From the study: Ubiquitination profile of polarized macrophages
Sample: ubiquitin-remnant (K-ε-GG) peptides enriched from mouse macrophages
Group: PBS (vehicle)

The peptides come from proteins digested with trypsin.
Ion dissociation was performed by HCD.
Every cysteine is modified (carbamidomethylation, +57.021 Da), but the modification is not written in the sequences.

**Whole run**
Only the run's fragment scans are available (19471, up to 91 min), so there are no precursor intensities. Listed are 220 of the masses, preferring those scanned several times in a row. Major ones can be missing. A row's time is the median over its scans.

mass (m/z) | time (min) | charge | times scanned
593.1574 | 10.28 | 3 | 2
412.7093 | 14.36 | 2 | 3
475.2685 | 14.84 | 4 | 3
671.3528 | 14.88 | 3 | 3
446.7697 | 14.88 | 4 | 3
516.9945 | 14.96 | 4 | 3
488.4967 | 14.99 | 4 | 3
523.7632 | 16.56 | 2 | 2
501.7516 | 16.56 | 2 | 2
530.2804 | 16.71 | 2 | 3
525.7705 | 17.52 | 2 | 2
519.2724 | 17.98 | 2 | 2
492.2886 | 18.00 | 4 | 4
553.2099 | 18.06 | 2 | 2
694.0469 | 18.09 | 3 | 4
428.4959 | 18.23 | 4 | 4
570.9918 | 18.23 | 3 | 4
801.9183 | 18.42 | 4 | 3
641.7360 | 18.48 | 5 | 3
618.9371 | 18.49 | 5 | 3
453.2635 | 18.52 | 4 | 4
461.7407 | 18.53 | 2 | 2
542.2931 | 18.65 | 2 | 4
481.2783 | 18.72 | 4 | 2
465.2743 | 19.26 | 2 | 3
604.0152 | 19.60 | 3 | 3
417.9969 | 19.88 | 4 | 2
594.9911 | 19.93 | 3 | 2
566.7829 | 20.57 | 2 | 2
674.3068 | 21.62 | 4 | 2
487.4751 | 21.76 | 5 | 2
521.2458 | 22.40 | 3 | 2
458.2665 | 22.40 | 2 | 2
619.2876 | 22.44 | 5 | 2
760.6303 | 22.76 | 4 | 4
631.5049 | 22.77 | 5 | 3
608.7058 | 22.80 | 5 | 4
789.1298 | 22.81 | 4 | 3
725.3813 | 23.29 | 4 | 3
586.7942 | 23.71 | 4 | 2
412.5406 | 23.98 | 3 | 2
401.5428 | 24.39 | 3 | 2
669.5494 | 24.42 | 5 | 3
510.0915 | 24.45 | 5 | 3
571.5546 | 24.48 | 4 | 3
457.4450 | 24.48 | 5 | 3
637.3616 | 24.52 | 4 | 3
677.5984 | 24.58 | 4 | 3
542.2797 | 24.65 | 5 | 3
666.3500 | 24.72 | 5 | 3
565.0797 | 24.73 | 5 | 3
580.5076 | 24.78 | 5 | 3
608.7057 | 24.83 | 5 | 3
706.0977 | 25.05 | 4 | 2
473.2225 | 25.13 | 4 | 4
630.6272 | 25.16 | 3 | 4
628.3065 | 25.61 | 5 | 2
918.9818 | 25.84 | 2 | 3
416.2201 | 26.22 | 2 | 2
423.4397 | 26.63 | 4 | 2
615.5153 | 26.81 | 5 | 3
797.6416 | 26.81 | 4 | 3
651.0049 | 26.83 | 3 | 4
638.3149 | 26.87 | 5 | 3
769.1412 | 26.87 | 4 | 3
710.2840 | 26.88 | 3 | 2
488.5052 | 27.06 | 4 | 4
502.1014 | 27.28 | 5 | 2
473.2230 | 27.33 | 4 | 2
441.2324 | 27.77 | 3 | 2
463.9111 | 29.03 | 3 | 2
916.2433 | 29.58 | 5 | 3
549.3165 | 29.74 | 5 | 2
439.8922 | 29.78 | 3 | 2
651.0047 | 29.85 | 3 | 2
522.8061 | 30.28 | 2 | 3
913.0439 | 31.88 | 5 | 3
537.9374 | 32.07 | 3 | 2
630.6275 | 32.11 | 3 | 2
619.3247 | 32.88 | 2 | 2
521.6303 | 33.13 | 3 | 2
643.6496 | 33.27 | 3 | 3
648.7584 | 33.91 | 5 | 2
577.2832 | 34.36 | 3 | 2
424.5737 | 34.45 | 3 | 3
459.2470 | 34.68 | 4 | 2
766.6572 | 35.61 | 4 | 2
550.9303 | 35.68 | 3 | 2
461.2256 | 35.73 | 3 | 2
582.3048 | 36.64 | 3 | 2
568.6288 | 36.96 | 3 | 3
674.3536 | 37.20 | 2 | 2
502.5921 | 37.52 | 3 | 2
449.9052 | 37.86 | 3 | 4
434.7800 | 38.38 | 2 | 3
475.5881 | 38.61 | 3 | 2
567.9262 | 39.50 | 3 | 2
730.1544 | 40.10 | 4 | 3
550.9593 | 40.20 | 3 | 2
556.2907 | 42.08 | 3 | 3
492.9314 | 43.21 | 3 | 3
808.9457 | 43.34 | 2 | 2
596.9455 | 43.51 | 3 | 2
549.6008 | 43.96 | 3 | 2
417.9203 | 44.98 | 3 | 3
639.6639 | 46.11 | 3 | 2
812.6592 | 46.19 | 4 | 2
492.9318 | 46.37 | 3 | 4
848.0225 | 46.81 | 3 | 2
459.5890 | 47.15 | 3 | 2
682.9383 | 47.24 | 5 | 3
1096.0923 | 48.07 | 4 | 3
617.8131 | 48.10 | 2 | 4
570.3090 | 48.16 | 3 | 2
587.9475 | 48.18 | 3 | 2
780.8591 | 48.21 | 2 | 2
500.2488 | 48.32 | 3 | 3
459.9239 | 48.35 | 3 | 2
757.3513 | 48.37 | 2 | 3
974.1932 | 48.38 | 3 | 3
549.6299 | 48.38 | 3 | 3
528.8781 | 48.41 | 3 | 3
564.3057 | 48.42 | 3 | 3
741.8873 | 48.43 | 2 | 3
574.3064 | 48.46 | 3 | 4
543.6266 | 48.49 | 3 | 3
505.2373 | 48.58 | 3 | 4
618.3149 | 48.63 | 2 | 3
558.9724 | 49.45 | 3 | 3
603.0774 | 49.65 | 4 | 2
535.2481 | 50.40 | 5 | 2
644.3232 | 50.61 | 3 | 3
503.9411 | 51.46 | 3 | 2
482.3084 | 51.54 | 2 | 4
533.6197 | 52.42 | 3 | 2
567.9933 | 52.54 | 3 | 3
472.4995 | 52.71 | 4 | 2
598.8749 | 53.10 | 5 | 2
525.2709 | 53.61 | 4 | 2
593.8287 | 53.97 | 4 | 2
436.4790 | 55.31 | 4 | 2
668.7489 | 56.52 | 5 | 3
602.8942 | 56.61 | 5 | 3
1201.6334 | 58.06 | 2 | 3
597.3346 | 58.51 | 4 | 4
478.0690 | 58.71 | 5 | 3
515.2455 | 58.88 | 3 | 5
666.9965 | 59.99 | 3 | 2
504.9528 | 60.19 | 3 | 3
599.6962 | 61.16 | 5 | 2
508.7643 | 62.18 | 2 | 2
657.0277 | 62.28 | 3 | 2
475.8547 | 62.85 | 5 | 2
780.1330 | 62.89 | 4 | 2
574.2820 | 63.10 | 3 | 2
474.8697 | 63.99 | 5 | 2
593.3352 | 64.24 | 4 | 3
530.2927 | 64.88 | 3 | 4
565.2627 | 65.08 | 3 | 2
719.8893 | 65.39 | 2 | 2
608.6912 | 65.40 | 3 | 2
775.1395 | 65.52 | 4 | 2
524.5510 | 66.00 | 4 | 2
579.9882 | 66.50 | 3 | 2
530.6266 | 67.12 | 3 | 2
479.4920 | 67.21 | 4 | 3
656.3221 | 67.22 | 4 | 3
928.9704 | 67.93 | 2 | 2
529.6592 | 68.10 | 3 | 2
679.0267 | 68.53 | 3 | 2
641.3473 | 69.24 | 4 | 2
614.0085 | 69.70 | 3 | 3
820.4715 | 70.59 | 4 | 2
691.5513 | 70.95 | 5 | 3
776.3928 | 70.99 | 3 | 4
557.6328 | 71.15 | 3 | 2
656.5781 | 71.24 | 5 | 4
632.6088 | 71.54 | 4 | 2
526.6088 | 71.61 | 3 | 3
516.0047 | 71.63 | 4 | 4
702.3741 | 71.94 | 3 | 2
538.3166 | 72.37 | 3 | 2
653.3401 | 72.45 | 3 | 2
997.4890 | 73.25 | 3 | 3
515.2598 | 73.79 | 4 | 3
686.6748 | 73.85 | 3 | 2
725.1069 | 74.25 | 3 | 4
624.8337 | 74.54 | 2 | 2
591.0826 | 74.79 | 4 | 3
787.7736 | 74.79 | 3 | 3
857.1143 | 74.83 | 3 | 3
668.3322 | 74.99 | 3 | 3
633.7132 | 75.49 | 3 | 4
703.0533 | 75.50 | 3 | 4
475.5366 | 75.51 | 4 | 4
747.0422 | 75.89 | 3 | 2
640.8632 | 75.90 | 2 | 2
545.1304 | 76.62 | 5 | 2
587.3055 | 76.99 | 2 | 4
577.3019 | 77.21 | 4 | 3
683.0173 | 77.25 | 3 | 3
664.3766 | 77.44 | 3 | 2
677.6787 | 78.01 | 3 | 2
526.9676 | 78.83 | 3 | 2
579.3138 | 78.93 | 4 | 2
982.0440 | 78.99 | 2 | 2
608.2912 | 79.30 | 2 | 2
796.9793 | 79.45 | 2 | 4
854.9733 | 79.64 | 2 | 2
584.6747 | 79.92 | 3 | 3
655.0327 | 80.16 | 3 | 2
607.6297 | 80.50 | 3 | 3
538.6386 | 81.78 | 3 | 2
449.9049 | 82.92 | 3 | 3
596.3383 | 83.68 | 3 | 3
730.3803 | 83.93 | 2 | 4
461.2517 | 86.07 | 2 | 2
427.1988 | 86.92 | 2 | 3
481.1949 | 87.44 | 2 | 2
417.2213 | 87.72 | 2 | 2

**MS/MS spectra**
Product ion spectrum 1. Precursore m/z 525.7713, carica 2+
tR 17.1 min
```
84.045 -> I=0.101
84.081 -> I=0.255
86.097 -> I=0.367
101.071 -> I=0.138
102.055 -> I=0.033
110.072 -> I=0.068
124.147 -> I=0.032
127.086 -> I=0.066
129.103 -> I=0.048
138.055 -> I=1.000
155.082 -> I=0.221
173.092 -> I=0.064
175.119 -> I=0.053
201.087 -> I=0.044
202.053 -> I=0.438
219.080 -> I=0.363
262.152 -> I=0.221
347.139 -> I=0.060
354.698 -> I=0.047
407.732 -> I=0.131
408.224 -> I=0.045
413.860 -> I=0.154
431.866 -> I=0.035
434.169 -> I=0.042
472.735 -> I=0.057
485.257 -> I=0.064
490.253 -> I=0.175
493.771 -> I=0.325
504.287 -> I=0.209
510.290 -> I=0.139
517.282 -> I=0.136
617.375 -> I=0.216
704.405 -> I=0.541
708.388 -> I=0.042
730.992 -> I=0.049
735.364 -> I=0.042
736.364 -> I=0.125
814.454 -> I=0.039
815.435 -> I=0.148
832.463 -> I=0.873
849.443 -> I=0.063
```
Labelled peaks:
  175.119 y1+ +R
  262.152 y2+ +S
  504.287 y3+ +K[GG]
  617.375 y4+ +L
  704.405 y5+ +S
  832.463 y6+ +Q
  490.253 y7++ +M[Oxidation]
  219.080 b2+ +AM[Oxidation]
  347.139 b3+ +Q
  434.169 b4+ +S
  814.454 y6-H2O+
  815.435 y6-NH3+
  407.732 y6-H2O++
  408.224 y6-NH3++
  155.082 b2-CH4SO+
  493.771 p-CH4SO++
  84.045 imm(Q-NH3)
  86.097 imm(L/I)
  101.071 imm(Q)
Candidate: AM[Oxidation]QSLK[GG]SR 99%
Source protein: Small ribosomal subunit protein eS10 (Rps10, P63325)

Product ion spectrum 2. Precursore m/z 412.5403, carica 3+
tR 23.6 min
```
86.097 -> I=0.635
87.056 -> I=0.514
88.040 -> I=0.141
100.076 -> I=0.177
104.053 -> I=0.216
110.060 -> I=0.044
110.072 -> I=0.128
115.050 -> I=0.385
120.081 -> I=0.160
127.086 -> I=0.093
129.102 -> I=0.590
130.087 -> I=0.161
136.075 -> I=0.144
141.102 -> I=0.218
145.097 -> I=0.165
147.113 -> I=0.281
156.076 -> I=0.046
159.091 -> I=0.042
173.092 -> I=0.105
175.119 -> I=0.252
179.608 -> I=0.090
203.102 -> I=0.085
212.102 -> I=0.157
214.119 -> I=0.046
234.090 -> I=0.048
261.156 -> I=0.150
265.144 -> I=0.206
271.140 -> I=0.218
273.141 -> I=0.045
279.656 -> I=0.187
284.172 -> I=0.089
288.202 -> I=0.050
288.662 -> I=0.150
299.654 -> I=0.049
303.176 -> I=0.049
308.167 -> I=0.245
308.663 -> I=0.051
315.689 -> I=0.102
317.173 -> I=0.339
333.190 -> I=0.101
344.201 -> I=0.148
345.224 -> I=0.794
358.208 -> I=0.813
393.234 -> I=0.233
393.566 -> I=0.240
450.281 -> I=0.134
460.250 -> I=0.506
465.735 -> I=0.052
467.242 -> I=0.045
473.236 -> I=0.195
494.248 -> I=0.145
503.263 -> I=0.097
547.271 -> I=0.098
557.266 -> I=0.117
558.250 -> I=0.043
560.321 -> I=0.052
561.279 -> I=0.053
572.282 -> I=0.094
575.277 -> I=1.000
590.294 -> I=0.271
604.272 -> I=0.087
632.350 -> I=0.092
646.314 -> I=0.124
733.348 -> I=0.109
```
Labelled peaks:
  175.119 y1+ +R
  288.202 y2+ +I
  345.224 y3+ +G
  460.250 y4+ +D
  575.277 y5+ +D
  646.314 y6+ +A
  733.348 y7+ +S
  503.263 b3+ +LK[GG]M[Oxidation]
  590.294 b4+ +S
  557.266 y5-H2O+
  558.250 y5-NH3+
  572.282 b4-H2O+
  86.097 imm(L/I)
  88.040 imm(D)
  104.053 imm(M)
Candidate: LK[GG]M[Oxidation]SADDGIR 99%
Source protein: Beta-2-syntrophin (Sntb2, Q61235)

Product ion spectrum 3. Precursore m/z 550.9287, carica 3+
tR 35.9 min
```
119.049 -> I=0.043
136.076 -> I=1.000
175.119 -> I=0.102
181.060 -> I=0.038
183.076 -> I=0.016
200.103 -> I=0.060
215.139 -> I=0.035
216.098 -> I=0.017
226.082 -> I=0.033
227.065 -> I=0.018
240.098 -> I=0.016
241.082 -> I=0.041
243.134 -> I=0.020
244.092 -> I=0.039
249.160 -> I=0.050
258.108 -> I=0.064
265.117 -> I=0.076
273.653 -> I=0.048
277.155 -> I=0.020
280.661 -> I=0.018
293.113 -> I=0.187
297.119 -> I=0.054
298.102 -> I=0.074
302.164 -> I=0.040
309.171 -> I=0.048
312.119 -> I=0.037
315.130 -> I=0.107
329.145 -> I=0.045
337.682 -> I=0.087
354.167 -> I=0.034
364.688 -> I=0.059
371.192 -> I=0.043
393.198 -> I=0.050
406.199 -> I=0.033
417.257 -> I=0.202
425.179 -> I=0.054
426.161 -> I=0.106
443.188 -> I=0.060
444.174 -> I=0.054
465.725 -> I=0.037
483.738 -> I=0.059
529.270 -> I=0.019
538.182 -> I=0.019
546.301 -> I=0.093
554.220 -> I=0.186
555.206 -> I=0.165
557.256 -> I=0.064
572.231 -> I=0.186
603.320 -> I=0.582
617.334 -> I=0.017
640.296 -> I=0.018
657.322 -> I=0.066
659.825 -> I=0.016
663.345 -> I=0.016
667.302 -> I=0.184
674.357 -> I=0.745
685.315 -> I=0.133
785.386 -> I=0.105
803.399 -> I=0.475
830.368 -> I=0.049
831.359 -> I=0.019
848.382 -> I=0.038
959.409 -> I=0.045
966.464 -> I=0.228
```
Labelled peaks:
  175.119 y1+ +R
  417.257 y2+ +K[GG]
  546.301 y3+ +E
  273.653 y3++
  603.320 y4+ +G
  302.164 y4++
  674.357 y5+ +A
  337.682 y5++
  803.399 y6+ +E
  966.464 y7+ +Y
  483.738 y7++
  244.092 b2+ +QD
  315.130 b3+ +A
  443.188 b4+ +Q
  572.231 b5+ +E
  685.315 b6+ +L
  848.382 b7+ +Y
  529.270 y3-NH3+
  785.386 y6-H2O+
  393.198 y6-H2O++
  659.825 y10-H2O++
  226.082 b2-H2O+
  227.065 b2-NH3+
  297.119 b3-H2O+
  298.102 b3-NH3+
  425.179 b4-H2O+
  426.161 b4-NH3+
  554.220 b5-H2O+
  555.206 b5-NH3+
  667.302 b6-H2O+
  830.368 b7-H2O+
  831.359 b7-NH3+
  959.409 b8-H2O+
  216.098 a2+
  657.322 a6+
  200.103 int. AQ
  215.139 int. EL-CO
  240.098 int. QE-H2O
  243.134 int. EL
  249.160 int. LY-CO
  258.108 int. QE
  265.117 int. YE-CO
  277.155 int. LY
  293.113 int. YE
  329.145 int. AQE
  371.192 int. QEL
  406.199 int. ELY
  444.174 int. DAQE
  136.076 imm(Y)
Candidate: QDAQELYEAGEK[GG]R 99%
Source protein: Annexin A4 (Anxa4, P97429)

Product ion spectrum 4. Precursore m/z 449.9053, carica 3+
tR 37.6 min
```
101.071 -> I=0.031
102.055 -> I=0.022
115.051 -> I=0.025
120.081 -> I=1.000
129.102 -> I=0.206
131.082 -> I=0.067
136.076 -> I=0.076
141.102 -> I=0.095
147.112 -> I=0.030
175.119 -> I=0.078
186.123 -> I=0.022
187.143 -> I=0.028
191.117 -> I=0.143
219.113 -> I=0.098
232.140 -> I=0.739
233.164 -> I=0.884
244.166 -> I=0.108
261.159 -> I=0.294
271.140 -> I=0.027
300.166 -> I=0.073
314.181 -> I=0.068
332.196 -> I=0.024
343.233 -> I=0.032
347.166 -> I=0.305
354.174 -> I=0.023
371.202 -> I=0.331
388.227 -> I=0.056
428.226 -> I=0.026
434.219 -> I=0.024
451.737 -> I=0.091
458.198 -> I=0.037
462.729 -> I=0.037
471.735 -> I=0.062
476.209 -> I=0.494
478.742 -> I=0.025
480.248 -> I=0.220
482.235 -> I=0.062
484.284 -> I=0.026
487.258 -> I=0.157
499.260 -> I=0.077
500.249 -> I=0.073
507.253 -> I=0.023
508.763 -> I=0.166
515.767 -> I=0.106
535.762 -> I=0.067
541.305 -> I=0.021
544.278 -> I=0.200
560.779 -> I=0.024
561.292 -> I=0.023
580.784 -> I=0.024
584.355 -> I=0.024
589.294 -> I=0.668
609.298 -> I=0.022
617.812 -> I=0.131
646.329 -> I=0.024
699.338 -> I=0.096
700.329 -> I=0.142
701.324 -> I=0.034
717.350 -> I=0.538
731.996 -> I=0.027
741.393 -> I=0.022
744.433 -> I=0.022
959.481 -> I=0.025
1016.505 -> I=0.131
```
Labelled peaks:
  175.119 y1+ +R
  232.140 y2+ +G
  347.166 y3+ +D
  476.209 y4+ +E
  589.294 y5+ +L
  717.350 y6+ +Q
  959.481 y7+ +K[GG]
  480.248 y7++
  1016.505 y8+ +G
  508.763 y8++
  544.278 y9++ +A
  617.812 y10++ +F
  261.159 b2+ +IF
  332.196 b3+ +A
  458.198 y4-H2O+
  699.338 y6-H2O+
  700.329 y6-NH3+
  471.735 y7-NH3++
  500.249 y8-NH3++
  535.762 y9-NH3++
  609.298 y10-NH3++
  233.164 a2+
  191.117 int. FA-CO
  219.113 int. FA
  300.166 int. GK[GG]
  371.202 int. K[GG]Q
  428.226 int. GK[GG]Q
  484.284 int. K[GG]QL
  499.260 int. AGK[GG]Q
  541.305 int. GK[GG]QL
  101.071 imm(Q)
  102.055 imm(E)
  120.081 imm(F)
Candidate: IFAGK[GG]QLEDGR 99%
Source protein: Polyubiquitin-C (Ubc, P0CG50) (or a close relative)

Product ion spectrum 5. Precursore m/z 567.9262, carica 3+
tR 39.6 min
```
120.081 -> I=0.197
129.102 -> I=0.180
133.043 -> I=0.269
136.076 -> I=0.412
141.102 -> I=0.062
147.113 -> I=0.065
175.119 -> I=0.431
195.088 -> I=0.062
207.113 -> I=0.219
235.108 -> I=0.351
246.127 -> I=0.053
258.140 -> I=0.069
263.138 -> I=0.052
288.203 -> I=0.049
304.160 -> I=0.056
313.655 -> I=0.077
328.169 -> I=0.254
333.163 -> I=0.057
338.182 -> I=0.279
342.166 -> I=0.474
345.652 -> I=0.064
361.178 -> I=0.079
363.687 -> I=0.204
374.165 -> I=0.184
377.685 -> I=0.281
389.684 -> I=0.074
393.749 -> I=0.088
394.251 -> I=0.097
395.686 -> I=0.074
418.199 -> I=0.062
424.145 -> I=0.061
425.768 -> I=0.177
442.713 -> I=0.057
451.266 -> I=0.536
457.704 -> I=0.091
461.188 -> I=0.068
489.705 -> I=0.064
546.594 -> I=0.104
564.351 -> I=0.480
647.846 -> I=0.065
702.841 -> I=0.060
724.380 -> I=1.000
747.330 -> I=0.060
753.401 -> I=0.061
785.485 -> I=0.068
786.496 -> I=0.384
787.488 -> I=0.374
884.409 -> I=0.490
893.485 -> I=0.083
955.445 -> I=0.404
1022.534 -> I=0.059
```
Labelled peaks:
  175.119 y1+ +R
  338.182 y2+ +Y
  451.266 y3+ +L
  564.351 y4+ +L
  724.380 y5+ +C
  884.409 y6+ +C
  442.713 y6++
  955.445 y7+ +A
  195.088 b2+ +HG
  747.330 b5+ +K[GG]YM[Oxidation]
  374.165 b5++
  489.705 b7++ +AC
  546.594 p-CH4SO+++
  133.043 imm(C(cam))
  136.076 imm(Y)
Candidate: HGK[GG]YM[Oxidation]ACCLLYR 99%
Source protein: Tubulin alpha-1A chain (Tuba1a, P68369) (or a close relative)

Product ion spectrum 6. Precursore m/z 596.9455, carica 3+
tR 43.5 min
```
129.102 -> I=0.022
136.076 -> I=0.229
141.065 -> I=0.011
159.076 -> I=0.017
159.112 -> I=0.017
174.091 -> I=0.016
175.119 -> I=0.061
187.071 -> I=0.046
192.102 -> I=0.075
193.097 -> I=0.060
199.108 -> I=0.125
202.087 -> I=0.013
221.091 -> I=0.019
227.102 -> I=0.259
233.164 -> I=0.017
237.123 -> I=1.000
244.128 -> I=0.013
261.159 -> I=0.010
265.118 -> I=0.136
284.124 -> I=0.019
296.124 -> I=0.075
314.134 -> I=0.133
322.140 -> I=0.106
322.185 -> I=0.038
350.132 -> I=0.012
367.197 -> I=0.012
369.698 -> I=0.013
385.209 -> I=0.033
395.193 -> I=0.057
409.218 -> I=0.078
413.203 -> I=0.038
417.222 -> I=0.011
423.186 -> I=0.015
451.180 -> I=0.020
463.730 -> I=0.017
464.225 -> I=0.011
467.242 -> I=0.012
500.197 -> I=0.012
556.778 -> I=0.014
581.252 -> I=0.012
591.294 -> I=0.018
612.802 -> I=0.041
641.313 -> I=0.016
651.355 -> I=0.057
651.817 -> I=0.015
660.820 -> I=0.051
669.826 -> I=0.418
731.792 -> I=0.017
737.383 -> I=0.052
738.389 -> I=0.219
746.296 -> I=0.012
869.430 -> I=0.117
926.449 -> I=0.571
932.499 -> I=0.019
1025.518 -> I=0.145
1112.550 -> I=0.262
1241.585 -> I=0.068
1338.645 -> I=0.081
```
Labelled peaks:
  175.119 y1+ +R
  322.185 y2+ +F
  409.218 y3+ +S
  651.355 y4+ +K[GG]
  738.389 y5+ +S
  369.698 y5++
  869.430 y6+ +M
  926.449 y7+ +G
  463.730 y7++
  1025.518 y8+ +V
  1112.550 y9+ +S
  556.778 y9++
  1241.585 y10+ +E
  1338.645 y11+ +P
  669.826 y11++
  265.118 b2+ +TY
  322.140 b3+ +G
  451.180 b4+ +E
  660.820 y11-H2O++
  746.296 b7-H2O+
  237.123 a2+
  423.186 a4+
  159.076 int. GE-CO
  187.071 int. GE
  193.097 int. YG-CO
  199.108 int. EP-CO
  221.091 int. YG
  227.102 int. EP
  244.128 int. SVG
  284.124 int. GEP
  296.124 int. PES-H2O
  314.134 int. PES
  350.132 int. YGE
  413.203 int. PESV
  136.076 imm(Y)
Candidate: TYGEPESVGMSK[GG]SFR 99%
Source protein: Emerin (Emd, O08579)

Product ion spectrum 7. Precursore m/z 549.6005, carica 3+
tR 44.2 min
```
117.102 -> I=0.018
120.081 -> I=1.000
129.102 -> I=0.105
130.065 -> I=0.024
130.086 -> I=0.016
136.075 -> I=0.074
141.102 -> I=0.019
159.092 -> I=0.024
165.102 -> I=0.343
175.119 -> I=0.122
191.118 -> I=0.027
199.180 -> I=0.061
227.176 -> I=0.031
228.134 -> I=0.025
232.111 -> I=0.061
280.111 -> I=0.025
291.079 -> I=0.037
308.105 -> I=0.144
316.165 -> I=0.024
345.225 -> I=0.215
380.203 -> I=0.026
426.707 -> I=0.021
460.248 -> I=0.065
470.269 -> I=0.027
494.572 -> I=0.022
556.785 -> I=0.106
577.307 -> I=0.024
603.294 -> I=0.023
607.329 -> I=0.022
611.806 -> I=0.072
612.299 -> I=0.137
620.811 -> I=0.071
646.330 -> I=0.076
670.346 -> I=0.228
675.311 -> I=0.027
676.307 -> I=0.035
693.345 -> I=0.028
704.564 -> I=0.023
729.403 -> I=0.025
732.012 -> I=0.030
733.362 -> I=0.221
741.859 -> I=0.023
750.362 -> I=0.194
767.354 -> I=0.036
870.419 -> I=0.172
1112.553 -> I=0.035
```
Labelled peaks:
  175.119 y1+ +R
  345.225 y3+ +GL
  460.248 y4+ +D
  646.330 y5+ +W
  733.362 y6+ +S
  870.419 y7+ +H
  1112.553 y8+ +K[GG]
  556.785 y8++
  620.811 y9++ +Q
  670.346 y10++ +V
  750.362 y11++ +C
  308.105 b2+ +FC
  426.707 y7-H2O++
  611.806 y9-H2O++
  612.299 y9-NH3++
  280.111 a2+
  228.134 int. VQ
  380.203 int. K[GG]H
  470.269 int. VQK[GG]
  607.329 int. VQK[GG]H
  120.081 imm(F)
  159.092 imm(W)
Candidate: FCVQK[GG]HSWDGLR 99%
Source protein: Dipeptidyl peptidase 9 (Dpp9, Q8BVG4)

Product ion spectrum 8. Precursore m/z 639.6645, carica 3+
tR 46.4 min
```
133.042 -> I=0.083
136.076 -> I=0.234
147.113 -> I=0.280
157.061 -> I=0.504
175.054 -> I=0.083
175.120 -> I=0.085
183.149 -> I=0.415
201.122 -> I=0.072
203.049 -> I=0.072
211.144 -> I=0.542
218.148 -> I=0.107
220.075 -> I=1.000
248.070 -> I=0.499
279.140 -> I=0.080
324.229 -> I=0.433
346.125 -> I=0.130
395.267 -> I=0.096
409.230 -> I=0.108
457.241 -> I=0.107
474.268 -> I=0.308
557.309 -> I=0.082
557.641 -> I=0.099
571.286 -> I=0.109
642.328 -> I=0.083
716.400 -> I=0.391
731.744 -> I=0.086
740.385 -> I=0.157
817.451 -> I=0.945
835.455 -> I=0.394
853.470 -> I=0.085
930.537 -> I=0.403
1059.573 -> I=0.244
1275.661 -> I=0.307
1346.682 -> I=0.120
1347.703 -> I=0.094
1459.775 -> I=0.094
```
Labelled peaks:
  147.113 y1+ +K
  218.148 y2+ +A
  474.268 y4+ +QQ
  716.400 y5+ +K[GG]
  817.451 y6+ +T
  409.230 y6++
  930.537 y7+ +I
  1059.573 y8+ +E
  1275.661 y10+ +SE
  1346.682 y11+ +A
  1459.775 y12+ +L
  835.455 y14++ +PL
  557.309 y14+++
  248.070 b2+ +CS
  571.286 b5+ +PLL
  642.328 b6+ +A
  201.122 y2-NH3+
  457.241 y4-NH3+
  133.042 a1+
  220.075 a2+
  183.149 int. PL-CO
  211.144 int. PL
  324.229 int. PLL
  346.125 int. SEE
  395.267 int. PLLA
  557.641 y14+++ iso1
Candidate: CSPLLASEEITK[GG]QQAK 99%
Source protein: DNA annealing helicase and endonuclease ZRANB3 (Zranb3, Q6NZP1)

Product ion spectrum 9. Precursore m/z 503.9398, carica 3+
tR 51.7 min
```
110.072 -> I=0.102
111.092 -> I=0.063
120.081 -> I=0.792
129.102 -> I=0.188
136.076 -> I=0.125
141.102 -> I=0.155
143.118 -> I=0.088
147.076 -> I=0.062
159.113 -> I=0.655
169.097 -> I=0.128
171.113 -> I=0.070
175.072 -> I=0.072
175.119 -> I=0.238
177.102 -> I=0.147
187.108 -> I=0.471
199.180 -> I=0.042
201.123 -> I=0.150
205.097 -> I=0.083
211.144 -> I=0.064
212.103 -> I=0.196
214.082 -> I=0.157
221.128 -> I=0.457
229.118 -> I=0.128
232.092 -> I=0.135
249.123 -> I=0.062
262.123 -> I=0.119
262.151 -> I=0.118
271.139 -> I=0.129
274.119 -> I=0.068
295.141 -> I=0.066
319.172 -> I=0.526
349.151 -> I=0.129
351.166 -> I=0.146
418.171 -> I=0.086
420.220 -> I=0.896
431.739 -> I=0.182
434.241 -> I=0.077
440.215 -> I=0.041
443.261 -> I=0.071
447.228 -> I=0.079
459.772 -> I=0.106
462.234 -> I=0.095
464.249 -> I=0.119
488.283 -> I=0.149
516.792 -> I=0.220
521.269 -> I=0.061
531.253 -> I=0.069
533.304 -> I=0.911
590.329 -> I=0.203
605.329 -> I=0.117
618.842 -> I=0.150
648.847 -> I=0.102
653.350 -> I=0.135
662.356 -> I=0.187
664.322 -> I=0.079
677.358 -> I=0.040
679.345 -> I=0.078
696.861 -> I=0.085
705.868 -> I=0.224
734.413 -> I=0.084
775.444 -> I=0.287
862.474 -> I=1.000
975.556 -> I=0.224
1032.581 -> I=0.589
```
Labelled peaks:
  175.119 y1+ +R
  262.151 y2+ +S
  319.172 y3+ +G
  420.220 y4+ +T
  533.304 y5+ +L
  775.444 y6+ +K[GG]
  862.474 y7+ +S
  431.739 y7++
  975.556 y8+ +L
  488.283 y8++
  1032.581 y9+ +G
  516.792 y9++
  590.329 y10++ +F
  618.842 y11++ +G
  662.356 y12++ +S
  705.868 y13++ +S
  187.108 b2+ +VS
  653.350 y12-H2O++
  696.861 y13-H2O++
  169.097 b2-H2O+
  159.113 a2+
  143.118 int. GL-CO
  147.076 int. SS-CO
  171.113 int. GL
  175.072 int. SS
  177.102 int. GF-CO
  201.123 int. LS
  205.097 int. GF
  214.082 int. SSG-H2O
  232.092 int. SSG
  349.151 int. SGFG
  443.261 int. LSK[GG]
  120.081 imm(F)
Candidate: VSSGFGLSK[GG]LTGSR 99%
Source protein: WD repeat and FYVE domain-containing protein 3 (Wdfy3, Q6VNB8)

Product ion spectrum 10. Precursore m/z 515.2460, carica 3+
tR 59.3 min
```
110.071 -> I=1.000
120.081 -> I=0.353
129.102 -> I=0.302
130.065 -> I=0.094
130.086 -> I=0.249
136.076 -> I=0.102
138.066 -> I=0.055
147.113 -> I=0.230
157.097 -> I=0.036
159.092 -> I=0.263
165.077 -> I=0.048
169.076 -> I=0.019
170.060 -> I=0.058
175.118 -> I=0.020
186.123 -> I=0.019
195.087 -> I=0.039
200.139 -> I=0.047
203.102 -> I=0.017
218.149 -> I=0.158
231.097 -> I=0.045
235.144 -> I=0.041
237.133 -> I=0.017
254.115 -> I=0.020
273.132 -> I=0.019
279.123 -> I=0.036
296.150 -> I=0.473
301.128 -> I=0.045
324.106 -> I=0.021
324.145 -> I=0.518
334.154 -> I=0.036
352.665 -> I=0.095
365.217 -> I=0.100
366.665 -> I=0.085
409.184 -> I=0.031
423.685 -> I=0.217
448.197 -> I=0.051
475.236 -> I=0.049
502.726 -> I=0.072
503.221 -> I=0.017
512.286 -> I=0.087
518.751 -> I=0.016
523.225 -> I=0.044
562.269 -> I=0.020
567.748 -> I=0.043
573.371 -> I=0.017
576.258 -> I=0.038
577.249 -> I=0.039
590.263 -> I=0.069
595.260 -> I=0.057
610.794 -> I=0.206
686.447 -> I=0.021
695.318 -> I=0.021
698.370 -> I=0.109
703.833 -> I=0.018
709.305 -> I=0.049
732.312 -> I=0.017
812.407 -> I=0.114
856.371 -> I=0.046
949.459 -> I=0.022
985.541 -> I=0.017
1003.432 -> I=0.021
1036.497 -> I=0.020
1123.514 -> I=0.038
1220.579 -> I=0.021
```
Labelled peaks:
  147.113 y1+ +K
  218.149 y2+ +A
  365.217 y3+ +F
  512.286 y4+ +F
  698.370 y5+ +W
  812.407 y6+ +N
  949.459 y7+ +H
  475.236 y7++
  1036.497 y8+ +S
  518.751 y8++
  562.269 y9++ +S
  1220.579 y10+ +P
  610.794 y10++
  703.833 y11++ +W
  324.145 b2+ +HW
  595.260 b5+ +PSS
  732.312 b6+ +H
  366.665 b6++
  423.685 b7++ +N
  590.263 b9++ +WF
  129.102 y1-H2O+
  130.086 y1-NH3+
  200.139 y2-H2O+
  695.318 y11-NH3++
  577.249 b5-H2O+
  296.150 a2+
  273.132 int. NW-CO
  301.128 int. NW
  334.154 int. WF
  409.184 int. PSSH
  448.197 int. NWF
  523.225 int. PSSHN
  709.305 int. PSSHNW
  110.071 imm(H)
  120.081 imm(F)
  159.092 imm(W)
Candidate: HWPSSHNWFFAK 99%
Source protein: Protein CREG1 (Creg1, O88668)

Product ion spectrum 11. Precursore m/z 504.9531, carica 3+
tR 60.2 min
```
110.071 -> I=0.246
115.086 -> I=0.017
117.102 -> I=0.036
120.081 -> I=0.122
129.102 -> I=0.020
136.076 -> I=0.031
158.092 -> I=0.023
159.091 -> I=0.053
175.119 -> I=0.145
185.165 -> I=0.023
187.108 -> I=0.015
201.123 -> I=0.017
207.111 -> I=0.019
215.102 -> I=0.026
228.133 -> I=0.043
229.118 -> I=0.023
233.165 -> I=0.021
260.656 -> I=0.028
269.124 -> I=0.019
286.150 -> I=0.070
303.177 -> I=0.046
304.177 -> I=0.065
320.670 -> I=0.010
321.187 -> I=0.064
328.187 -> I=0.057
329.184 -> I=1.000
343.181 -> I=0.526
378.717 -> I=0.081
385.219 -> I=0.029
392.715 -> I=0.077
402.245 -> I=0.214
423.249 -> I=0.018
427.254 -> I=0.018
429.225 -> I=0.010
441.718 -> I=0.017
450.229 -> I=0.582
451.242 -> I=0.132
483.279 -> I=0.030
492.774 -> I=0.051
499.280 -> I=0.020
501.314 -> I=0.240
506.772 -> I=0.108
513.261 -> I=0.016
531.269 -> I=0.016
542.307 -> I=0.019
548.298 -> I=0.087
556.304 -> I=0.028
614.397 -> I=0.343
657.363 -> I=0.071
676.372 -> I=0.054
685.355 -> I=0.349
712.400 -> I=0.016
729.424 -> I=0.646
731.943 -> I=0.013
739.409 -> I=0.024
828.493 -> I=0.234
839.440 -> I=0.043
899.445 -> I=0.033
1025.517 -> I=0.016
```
Labelled peaks:
  175.119 y1+ +R
  303.177 y2+ +Q
  402.245 y3+ +V
  501.314 y4+ +V
  614.397 y5+ +L
  729.424 y6+ +D
  828.493 y7+ +V
  483.279 y8++ +H
  304.177 b2+ +FR
  451.242 b3+ +F
  548.298 b4+ +P
  685.355 b5+ +H
  343.181 b5++
  392.715 b6++ +V
  899.445 b7+ +D
  450.229 b7++
  506.772 b8++ +L
  556.304 b9++ +V
  158.092 y1-NH3+
  286.150 y2-NH3+
  385.219 y3-NH3+
  712.400 y6-NH3+
  531.269 b4-NH3+
  441.718 b7-NH3++
  423.249 a3+
  657.363 a5+
  499.280 p-NH3+++
  187.108 int. VD-CO
  201.123 int. DL-CO
  215.102 int. VD
  228.133 int. VQ
  229.118 int. DL
  328.187 int. VDL
  427.254 int. VDLV
  110.071 imm(H)
  120.081 imm(F)
Candidate: FRFPHVDLVVQR 99%
Source protein: Protein Niban 1 (Niban1, Q3UW53)

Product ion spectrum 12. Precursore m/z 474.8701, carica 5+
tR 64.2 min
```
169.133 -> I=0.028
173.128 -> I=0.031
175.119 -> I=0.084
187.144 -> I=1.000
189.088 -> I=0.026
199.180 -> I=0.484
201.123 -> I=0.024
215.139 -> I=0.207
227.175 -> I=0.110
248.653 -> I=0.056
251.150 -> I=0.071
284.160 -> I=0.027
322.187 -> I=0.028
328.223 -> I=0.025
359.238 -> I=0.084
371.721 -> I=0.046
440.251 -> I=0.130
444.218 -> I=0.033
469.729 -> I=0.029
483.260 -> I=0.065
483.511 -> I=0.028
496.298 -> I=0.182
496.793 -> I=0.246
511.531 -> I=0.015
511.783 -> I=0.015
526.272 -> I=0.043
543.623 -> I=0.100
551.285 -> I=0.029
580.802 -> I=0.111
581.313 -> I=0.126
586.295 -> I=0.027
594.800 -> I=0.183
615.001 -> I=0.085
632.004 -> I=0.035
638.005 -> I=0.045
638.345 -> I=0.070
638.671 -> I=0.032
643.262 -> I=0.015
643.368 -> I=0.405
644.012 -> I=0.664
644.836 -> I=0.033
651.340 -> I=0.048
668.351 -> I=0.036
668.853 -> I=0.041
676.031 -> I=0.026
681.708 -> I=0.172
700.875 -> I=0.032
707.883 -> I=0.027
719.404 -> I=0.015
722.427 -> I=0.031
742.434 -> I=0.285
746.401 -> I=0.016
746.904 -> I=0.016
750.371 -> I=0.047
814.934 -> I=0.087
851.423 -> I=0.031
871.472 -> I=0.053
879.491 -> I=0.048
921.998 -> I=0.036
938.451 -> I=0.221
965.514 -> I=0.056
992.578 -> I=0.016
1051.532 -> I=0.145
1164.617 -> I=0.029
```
Labelled peaks:
  175.119 y1+ +R
  359.238 y3+ +AL
  496.298 y4+ +H
  248.653 y4++
  643.368 y5+ +F
  322.187 y5++
  742.434 y6+ +V
  371.721 y6++
  879.491 y7+ +H
  440.251 y7++
  992.578 y8+ +L
  496.793 y8++
  668.351 y11++ +PMD
  746.401 y12++ +R
  814.934 y13++ +H
  543.623 y13+++
  871.472 y14++ +L
  581.313 y14+++
  921.998 y15++ +T
  615.001 y15+++
  965.514 y16++ +S
  644.012 y16+++
  681.708 y17+++ +I
  719.404 y18+++ +L
  215.139 b2+ +TL
  328.223 b3+ +L
  187.144 a2+
  173.128 int. IS-CO
  189.088 int. ST
  199.180 int. LL-CO
  201.123 int. IS
  227.175 int. LL
  251.150 int. LH
  668.853 y11++ iso1
  746.904 y12++ iso1
Candidate: TLLISTLHRPMDLHVFHALR 99%
Source protein: Prolow-density lipoprotein receptor-related protein 1 (Lrp1, Q91ZX7)

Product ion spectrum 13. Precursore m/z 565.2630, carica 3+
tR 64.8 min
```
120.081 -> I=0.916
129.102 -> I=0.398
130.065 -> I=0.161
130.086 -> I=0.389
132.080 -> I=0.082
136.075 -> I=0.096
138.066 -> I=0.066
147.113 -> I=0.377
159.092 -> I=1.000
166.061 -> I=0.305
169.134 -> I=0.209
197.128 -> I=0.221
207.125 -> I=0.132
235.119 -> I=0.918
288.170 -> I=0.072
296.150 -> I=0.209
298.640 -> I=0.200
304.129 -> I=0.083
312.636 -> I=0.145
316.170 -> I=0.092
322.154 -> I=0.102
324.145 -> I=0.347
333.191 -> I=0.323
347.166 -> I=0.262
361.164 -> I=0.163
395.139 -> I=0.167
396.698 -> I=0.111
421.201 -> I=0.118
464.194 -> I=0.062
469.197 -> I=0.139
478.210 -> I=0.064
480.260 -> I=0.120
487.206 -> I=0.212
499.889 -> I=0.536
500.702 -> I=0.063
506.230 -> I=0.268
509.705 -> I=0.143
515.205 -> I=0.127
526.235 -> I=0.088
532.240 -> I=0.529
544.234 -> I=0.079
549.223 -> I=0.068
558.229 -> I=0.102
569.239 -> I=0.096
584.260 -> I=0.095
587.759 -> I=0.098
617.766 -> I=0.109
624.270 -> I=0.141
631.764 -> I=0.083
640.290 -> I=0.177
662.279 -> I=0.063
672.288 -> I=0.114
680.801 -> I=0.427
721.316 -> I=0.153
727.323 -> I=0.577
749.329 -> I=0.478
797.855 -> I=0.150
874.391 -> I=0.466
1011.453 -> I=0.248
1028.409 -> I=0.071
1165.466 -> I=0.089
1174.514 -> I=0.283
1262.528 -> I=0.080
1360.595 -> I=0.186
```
Labelled peaks:
  147.113 y1+ +K
  333.191 y2+ +W
  480.260 y3+ +F
  640.290 y4+ +C
  727.323 y5+ +S
  874.391 y6+ +F
  1011.453 y7+ +H
  506.230 y7++
  1174.514 y8+ +Y
  587.759 y8++
  1360.595 y9+ +W
  680.801 y9++
  749.329 y10++ +H
  499.889 y10+++
  797.855 y11++ +P
  532.240 y11+++
  197.128 b2+ +VP
  129.102 y1-H2O+
  130.086 y1-NH3+
  672.288 b10-H2O++
  169.134 a2+
  207.125 int. PH-CO
  235.119 int. PH
  296.150 int. HW-CO
  324.145 int. HW
  395.139 int. FSC
  421.201 int. PHW
  487.206 int. HWY
  584.260 int. PHWY
  624.270 int. HWYH
  721.316 int. PHWYH
  120.081 imm(F)
  136.075 imm(Y)
  159.092 imm(W)
Candidate: VPHWYHFSCFWK 99%
Source protein: Poly [ADP-ribose] polymerase 1 (Parp1, P11103)

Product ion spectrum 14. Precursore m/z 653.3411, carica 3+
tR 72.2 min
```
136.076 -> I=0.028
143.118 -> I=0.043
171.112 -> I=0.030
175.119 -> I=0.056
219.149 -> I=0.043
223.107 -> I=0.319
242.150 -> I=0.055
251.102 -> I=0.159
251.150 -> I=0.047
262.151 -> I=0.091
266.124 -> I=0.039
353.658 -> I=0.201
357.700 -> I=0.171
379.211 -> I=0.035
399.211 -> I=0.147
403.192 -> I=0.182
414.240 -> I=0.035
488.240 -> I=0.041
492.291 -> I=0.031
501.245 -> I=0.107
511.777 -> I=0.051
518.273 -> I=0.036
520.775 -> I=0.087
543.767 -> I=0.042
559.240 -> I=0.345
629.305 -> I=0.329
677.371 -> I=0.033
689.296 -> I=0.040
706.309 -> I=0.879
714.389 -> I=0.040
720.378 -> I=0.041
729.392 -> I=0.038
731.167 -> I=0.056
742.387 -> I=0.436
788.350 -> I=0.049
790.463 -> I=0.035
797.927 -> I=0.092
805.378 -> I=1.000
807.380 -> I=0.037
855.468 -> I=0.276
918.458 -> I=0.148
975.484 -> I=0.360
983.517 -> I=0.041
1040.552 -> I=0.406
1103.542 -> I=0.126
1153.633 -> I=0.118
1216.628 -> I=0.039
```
Labelled peaks:
  175.119 y1+ +R
  262.151 y2+ +S
  399.211 y3+ +H
  559.240 y4+ +C
  706.309 y5+ +F
  353.658 y5++
  805.378 y6+ +V
  403.192 y6++
  918.458 y7+ +I
  975.484 y8+ +G
  488.240 y8++
  1103.542 y9+ +Q
  1216.628 y10+ +L
  729.392 y12++ +QI
  251.102 b2+ +SY
  501.245 b4+ +LH
  629.305 b5+ +Q
  742.387 b6+ +I
  855.468 b7+ +L
  1040.552 b9+ +QG
  520.775 b9++
  1153.633 b10+ +I
  788.350 y6-NH3+
  543.767 y9-NH3++
  720.378 y12-H2O++
  511.777 b9-H2O++
  223.107 a2+
  714.389 a6+
  143.118 int. GI-CO
  171.112 int. GI
  242.150 int. QI
  251.150 int. LH
  266.124 int. HQ
  379.211 int. LHQ
  492.291 int. LHQI
  136.076 imm(Y)
Candidate: SYLHQILQGIVFCHSR 99%
Source protein: Cyclin-dependent kinase 1 (Cdk1, P11440)

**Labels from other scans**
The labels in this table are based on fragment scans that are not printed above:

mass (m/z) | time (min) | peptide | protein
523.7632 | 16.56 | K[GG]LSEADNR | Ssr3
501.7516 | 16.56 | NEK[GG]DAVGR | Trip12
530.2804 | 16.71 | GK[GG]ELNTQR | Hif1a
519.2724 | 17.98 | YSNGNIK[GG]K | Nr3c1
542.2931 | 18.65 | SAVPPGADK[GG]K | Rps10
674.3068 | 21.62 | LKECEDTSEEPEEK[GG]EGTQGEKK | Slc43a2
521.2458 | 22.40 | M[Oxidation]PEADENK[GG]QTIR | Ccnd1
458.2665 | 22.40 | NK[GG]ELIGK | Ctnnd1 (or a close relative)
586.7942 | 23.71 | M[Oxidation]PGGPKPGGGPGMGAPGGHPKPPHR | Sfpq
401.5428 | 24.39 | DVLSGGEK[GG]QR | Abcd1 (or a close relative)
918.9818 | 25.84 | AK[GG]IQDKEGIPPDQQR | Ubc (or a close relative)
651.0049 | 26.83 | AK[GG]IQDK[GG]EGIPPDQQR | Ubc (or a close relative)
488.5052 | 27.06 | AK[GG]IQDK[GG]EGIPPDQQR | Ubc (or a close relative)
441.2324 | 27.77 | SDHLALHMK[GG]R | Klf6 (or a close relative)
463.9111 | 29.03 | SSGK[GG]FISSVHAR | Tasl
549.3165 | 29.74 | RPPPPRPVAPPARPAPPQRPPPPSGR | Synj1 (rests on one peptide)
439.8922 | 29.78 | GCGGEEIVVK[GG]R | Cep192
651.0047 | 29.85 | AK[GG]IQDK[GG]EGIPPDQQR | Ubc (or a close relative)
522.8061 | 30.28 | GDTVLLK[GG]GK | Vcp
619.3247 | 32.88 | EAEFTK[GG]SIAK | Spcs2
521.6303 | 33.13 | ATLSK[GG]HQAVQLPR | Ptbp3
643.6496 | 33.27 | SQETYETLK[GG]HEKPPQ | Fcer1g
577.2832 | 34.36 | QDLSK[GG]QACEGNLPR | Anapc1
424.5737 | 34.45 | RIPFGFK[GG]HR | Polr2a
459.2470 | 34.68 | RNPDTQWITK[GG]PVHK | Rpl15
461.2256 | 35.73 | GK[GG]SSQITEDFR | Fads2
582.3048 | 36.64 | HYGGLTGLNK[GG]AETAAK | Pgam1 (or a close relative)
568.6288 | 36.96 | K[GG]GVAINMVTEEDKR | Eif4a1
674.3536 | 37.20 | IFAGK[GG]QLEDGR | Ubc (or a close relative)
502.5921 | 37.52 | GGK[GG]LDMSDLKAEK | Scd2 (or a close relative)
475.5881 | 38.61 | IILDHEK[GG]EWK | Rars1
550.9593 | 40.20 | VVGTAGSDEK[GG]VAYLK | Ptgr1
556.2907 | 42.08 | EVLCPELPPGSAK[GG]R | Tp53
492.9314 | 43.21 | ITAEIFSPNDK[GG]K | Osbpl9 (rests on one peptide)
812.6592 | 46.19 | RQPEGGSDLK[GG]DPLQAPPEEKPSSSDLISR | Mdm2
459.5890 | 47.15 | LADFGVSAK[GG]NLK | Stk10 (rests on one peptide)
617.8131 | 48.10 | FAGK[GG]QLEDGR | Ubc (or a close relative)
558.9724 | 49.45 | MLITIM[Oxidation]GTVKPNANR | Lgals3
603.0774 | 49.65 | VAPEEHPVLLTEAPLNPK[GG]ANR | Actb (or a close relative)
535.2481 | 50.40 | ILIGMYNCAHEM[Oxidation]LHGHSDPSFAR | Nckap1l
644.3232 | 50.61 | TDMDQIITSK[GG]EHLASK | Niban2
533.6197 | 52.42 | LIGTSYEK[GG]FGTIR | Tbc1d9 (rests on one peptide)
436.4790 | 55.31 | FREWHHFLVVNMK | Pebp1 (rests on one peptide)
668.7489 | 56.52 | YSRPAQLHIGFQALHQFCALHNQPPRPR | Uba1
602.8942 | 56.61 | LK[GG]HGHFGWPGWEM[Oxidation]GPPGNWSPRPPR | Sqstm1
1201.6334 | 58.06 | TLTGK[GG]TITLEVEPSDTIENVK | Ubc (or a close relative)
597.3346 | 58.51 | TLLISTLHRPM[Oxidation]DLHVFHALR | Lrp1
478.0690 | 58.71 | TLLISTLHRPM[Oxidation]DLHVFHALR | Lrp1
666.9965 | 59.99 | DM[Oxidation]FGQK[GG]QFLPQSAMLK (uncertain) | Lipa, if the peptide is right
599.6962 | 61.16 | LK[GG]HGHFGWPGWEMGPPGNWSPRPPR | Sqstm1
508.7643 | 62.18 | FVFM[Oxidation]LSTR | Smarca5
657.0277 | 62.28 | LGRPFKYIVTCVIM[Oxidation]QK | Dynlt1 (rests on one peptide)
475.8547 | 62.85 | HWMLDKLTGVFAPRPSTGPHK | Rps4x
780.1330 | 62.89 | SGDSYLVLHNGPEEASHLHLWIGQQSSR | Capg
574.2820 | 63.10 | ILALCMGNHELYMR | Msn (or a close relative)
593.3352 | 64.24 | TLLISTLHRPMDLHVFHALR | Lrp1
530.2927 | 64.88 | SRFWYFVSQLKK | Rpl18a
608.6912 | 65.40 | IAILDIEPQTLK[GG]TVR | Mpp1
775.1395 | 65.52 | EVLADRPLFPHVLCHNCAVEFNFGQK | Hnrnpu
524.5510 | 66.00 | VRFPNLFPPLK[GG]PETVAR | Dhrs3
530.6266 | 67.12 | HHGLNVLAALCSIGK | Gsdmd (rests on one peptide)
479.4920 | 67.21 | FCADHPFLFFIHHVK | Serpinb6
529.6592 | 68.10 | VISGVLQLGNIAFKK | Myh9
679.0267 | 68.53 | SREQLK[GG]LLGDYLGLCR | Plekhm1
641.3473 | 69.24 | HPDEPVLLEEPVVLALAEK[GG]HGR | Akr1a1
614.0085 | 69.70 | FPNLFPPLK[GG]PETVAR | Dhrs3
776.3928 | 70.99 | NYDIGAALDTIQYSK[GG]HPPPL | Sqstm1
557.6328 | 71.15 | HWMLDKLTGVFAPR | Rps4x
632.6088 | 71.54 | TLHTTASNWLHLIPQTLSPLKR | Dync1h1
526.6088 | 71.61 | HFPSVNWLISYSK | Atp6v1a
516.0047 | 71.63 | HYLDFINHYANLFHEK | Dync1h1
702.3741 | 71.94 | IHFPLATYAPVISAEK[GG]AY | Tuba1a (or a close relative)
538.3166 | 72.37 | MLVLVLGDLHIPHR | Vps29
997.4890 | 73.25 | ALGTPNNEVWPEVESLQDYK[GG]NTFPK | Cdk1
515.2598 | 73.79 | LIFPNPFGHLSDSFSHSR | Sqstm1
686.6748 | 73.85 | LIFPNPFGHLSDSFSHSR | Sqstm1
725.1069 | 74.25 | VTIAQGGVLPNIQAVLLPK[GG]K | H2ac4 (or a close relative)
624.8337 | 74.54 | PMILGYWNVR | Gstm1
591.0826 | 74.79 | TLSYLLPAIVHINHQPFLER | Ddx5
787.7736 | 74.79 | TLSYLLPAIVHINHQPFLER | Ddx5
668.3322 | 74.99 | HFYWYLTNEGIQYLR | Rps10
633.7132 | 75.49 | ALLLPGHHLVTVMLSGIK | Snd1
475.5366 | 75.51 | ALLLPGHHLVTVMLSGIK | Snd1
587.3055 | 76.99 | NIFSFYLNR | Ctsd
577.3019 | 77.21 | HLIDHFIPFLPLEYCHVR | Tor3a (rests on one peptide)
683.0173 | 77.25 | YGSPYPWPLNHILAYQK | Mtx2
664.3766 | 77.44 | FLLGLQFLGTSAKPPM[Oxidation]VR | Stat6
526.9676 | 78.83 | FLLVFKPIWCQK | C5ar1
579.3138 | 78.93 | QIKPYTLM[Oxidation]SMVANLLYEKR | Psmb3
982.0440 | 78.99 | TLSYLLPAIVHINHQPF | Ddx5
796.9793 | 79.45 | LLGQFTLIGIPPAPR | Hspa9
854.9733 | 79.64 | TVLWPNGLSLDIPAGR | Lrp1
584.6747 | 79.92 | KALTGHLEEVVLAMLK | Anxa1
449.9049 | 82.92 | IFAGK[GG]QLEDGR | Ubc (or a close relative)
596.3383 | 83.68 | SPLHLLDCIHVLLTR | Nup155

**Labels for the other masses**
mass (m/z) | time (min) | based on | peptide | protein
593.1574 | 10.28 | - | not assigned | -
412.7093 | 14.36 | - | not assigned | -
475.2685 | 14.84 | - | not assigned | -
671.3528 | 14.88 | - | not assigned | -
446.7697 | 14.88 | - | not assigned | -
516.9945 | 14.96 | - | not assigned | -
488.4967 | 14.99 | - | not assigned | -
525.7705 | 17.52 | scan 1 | AM[Oxidation]QSLK[GG]SR | Rps10
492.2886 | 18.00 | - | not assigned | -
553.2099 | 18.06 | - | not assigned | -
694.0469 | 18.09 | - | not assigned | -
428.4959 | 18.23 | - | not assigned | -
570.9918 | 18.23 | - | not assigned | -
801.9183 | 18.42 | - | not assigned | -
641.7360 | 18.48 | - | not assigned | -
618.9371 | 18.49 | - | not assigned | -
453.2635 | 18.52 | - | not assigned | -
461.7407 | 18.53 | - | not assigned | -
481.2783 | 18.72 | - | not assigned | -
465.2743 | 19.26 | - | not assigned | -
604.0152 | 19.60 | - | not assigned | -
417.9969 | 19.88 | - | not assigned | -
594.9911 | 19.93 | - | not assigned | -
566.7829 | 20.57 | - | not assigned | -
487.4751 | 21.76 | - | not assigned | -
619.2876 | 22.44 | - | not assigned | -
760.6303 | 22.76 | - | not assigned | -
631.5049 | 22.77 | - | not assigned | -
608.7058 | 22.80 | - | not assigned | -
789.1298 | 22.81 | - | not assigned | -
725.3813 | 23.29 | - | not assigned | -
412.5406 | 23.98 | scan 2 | LK[GG]M[Oxidation]SADDGIR | Sntb2
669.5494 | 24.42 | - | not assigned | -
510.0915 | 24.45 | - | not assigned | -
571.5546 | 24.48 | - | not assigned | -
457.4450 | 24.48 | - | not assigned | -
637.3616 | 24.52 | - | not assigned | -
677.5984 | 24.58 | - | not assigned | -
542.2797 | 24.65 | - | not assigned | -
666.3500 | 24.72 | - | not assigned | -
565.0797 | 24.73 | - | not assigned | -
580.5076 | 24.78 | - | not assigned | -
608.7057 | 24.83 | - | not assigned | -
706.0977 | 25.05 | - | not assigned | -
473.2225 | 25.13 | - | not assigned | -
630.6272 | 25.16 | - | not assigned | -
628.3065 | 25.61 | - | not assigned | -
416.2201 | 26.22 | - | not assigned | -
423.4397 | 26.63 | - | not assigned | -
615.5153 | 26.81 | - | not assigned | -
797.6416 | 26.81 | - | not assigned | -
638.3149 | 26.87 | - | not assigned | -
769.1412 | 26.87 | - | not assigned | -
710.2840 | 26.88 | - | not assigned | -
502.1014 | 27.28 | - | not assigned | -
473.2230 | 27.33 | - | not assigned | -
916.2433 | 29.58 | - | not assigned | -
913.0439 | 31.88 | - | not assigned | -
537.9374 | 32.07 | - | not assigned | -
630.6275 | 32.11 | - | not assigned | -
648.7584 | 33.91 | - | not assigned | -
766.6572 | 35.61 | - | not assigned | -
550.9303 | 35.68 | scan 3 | QDAQELYEAGEK[GG]R | Anxa4
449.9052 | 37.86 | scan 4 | IFAGK[GG]QLEDGR | Ubc (or a close relative)
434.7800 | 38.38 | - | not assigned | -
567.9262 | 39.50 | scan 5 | HGK[GG]YM[Oxidation]ACCLLYR | Tuba1a (or a close relative)
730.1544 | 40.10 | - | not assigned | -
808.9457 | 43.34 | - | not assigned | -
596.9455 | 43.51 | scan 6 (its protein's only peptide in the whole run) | TYGEPESVGMSK[GG]SFR | Emd (rests on one peptide)
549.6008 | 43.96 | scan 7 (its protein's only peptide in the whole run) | FCVQK[GG]HSWDGLR | Dpp9 (rests on one peptide)
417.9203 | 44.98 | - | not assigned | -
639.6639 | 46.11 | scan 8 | CSPLLASEEITK[GG]QQAK | Zranb3
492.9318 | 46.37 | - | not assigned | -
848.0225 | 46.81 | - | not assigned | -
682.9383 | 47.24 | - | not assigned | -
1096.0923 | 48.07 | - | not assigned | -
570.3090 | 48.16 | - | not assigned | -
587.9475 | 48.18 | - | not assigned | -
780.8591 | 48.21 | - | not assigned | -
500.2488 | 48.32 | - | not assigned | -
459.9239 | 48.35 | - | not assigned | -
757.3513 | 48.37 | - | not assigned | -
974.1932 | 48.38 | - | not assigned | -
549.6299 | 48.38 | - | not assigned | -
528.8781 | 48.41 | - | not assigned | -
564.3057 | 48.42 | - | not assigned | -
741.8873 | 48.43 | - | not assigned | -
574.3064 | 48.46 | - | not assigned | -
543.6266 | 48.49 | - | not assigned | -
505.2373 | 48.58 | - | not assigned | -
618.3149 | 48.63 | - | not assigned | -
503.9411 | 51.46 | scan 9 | VSSGFGLSK[GG]LTGSR | Wdfy3
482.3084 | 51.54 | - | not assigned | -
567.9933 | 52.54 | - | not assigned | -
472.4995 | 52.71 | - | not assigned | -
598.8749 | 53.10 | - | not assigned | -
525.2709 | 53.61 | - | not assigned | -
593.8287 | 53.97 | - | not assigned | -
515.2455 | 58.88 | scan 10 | HWPSSHNWFFAK | Creg1
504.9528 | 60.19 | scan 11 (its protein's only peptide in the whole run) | FRFPHVDLVVQR | Niban1 (rests on one peptide)
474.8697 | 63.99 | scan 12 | TLLISTLHRPMDLHVFHALR | Lrp1
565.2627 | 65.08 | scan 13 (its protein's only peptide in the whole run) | VPHWYHFSCFWK | Parp1 (rests on one peptide)
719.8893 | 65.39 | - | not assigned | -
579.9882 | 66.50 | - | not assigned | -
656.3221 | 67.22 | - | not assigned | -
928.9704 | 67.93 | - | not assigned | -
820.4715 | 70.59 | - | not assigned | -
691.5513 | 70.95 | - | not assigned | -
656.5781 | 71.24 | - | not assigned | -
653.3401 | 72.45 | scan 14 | SYLHQILQGIVFCHSR | Cdk1
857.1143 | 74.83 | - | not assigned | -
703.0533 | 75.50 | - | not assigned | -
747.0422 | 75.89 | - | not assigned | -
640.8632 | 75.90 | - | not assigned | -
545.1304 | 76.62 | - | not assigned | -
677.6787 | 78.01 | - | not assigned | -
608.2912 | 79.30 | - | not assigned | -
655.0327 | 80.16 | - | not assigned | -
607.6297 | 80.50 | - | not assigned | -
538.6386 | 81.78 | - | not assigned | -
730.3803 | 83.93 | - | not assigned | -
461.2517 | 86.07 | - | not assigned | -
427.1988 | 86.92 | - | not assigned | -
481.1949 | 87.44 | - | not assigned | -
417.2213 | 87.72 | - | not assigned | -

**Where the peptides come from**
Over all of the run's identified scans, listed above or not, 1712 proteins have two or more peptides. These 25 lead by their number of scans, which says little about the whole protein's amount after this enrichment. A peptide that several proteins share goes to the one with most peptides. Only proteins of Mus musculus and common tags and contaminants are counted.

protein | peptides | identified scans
Polyubiquitin-C (Ubc, P0CG50) | 37 | 311
E3 ubiquitin-protein ligase RNF213 (Rnf213, E9Q555) | 97 | 136
Actin, cytoplasmic 1 (Actb, P60710) | 33 | 70
Prolow-density lipoprotein receptor-related protein 1 (Lrp1, Q91ZX7) | 39 | 64
Pyruvate kinase PKM (Pkm, P52480) | 35 | 63
Proto-oncogene vav (Vav1, P27870) | 31 | 54
Cytoplasmic dynein 1 heavy chain 1 (Dync1h1, Q9JHU4) | 28 | 54
Sorting nexin-2 (Snx2, Q9CWK8) | 28 | 52
Tubulin beta-4B chain (Tubb4b, P68372) | 23 | 51
Perilipin-2 (Plin2, P43883) | 19 | 45
Heat shock cognate 71 kDa protein (Hspa8, P63017) | 27 | 44
Cathepsin D (Ctsd, P18242) | 25 | 44
Transitional endoplasmic reticulum ATPase (Vcp, Q01853) | 28 | 42
Stabilin-1 (Stab1, Q8R4Y4) | 33 | 41
Eukaryotic initiation factor 4A-I (Eif4a1, P60843) | 20 | 41
C3H1-type domain-containing protein (Zc3h7a, Q3UBH9) | 29 | 39
Fructose-bisphosphate aldolase A (Aldoa, P05064) | 24 | 39
V-type proton ATPase catalytic subunit A (Atp6v1a, P50516) | 21 | 39
Elongation factor 1-alpha 1 (Eef1a1, P10126) | 22 | 38
Cyclin-dependent kinase 1 (Cdk1, P11440) | 22 | 38
Sequestosome-1 (Sqstm1, Q64337) | 14 | 37
Coagulation factor XIII A chain (F13a1, Q8BH61) | 23 | 34
Tubulin alpha-1A chain (Tuba1a, P68369) (or a close relative) | 21 | 33
Neutrophil cytosol factor 2 (Ncf2, O70145) | 19 | 33
Nck-associated protein 1-like (Nckap1l, Q8K1X4) | 18 | 33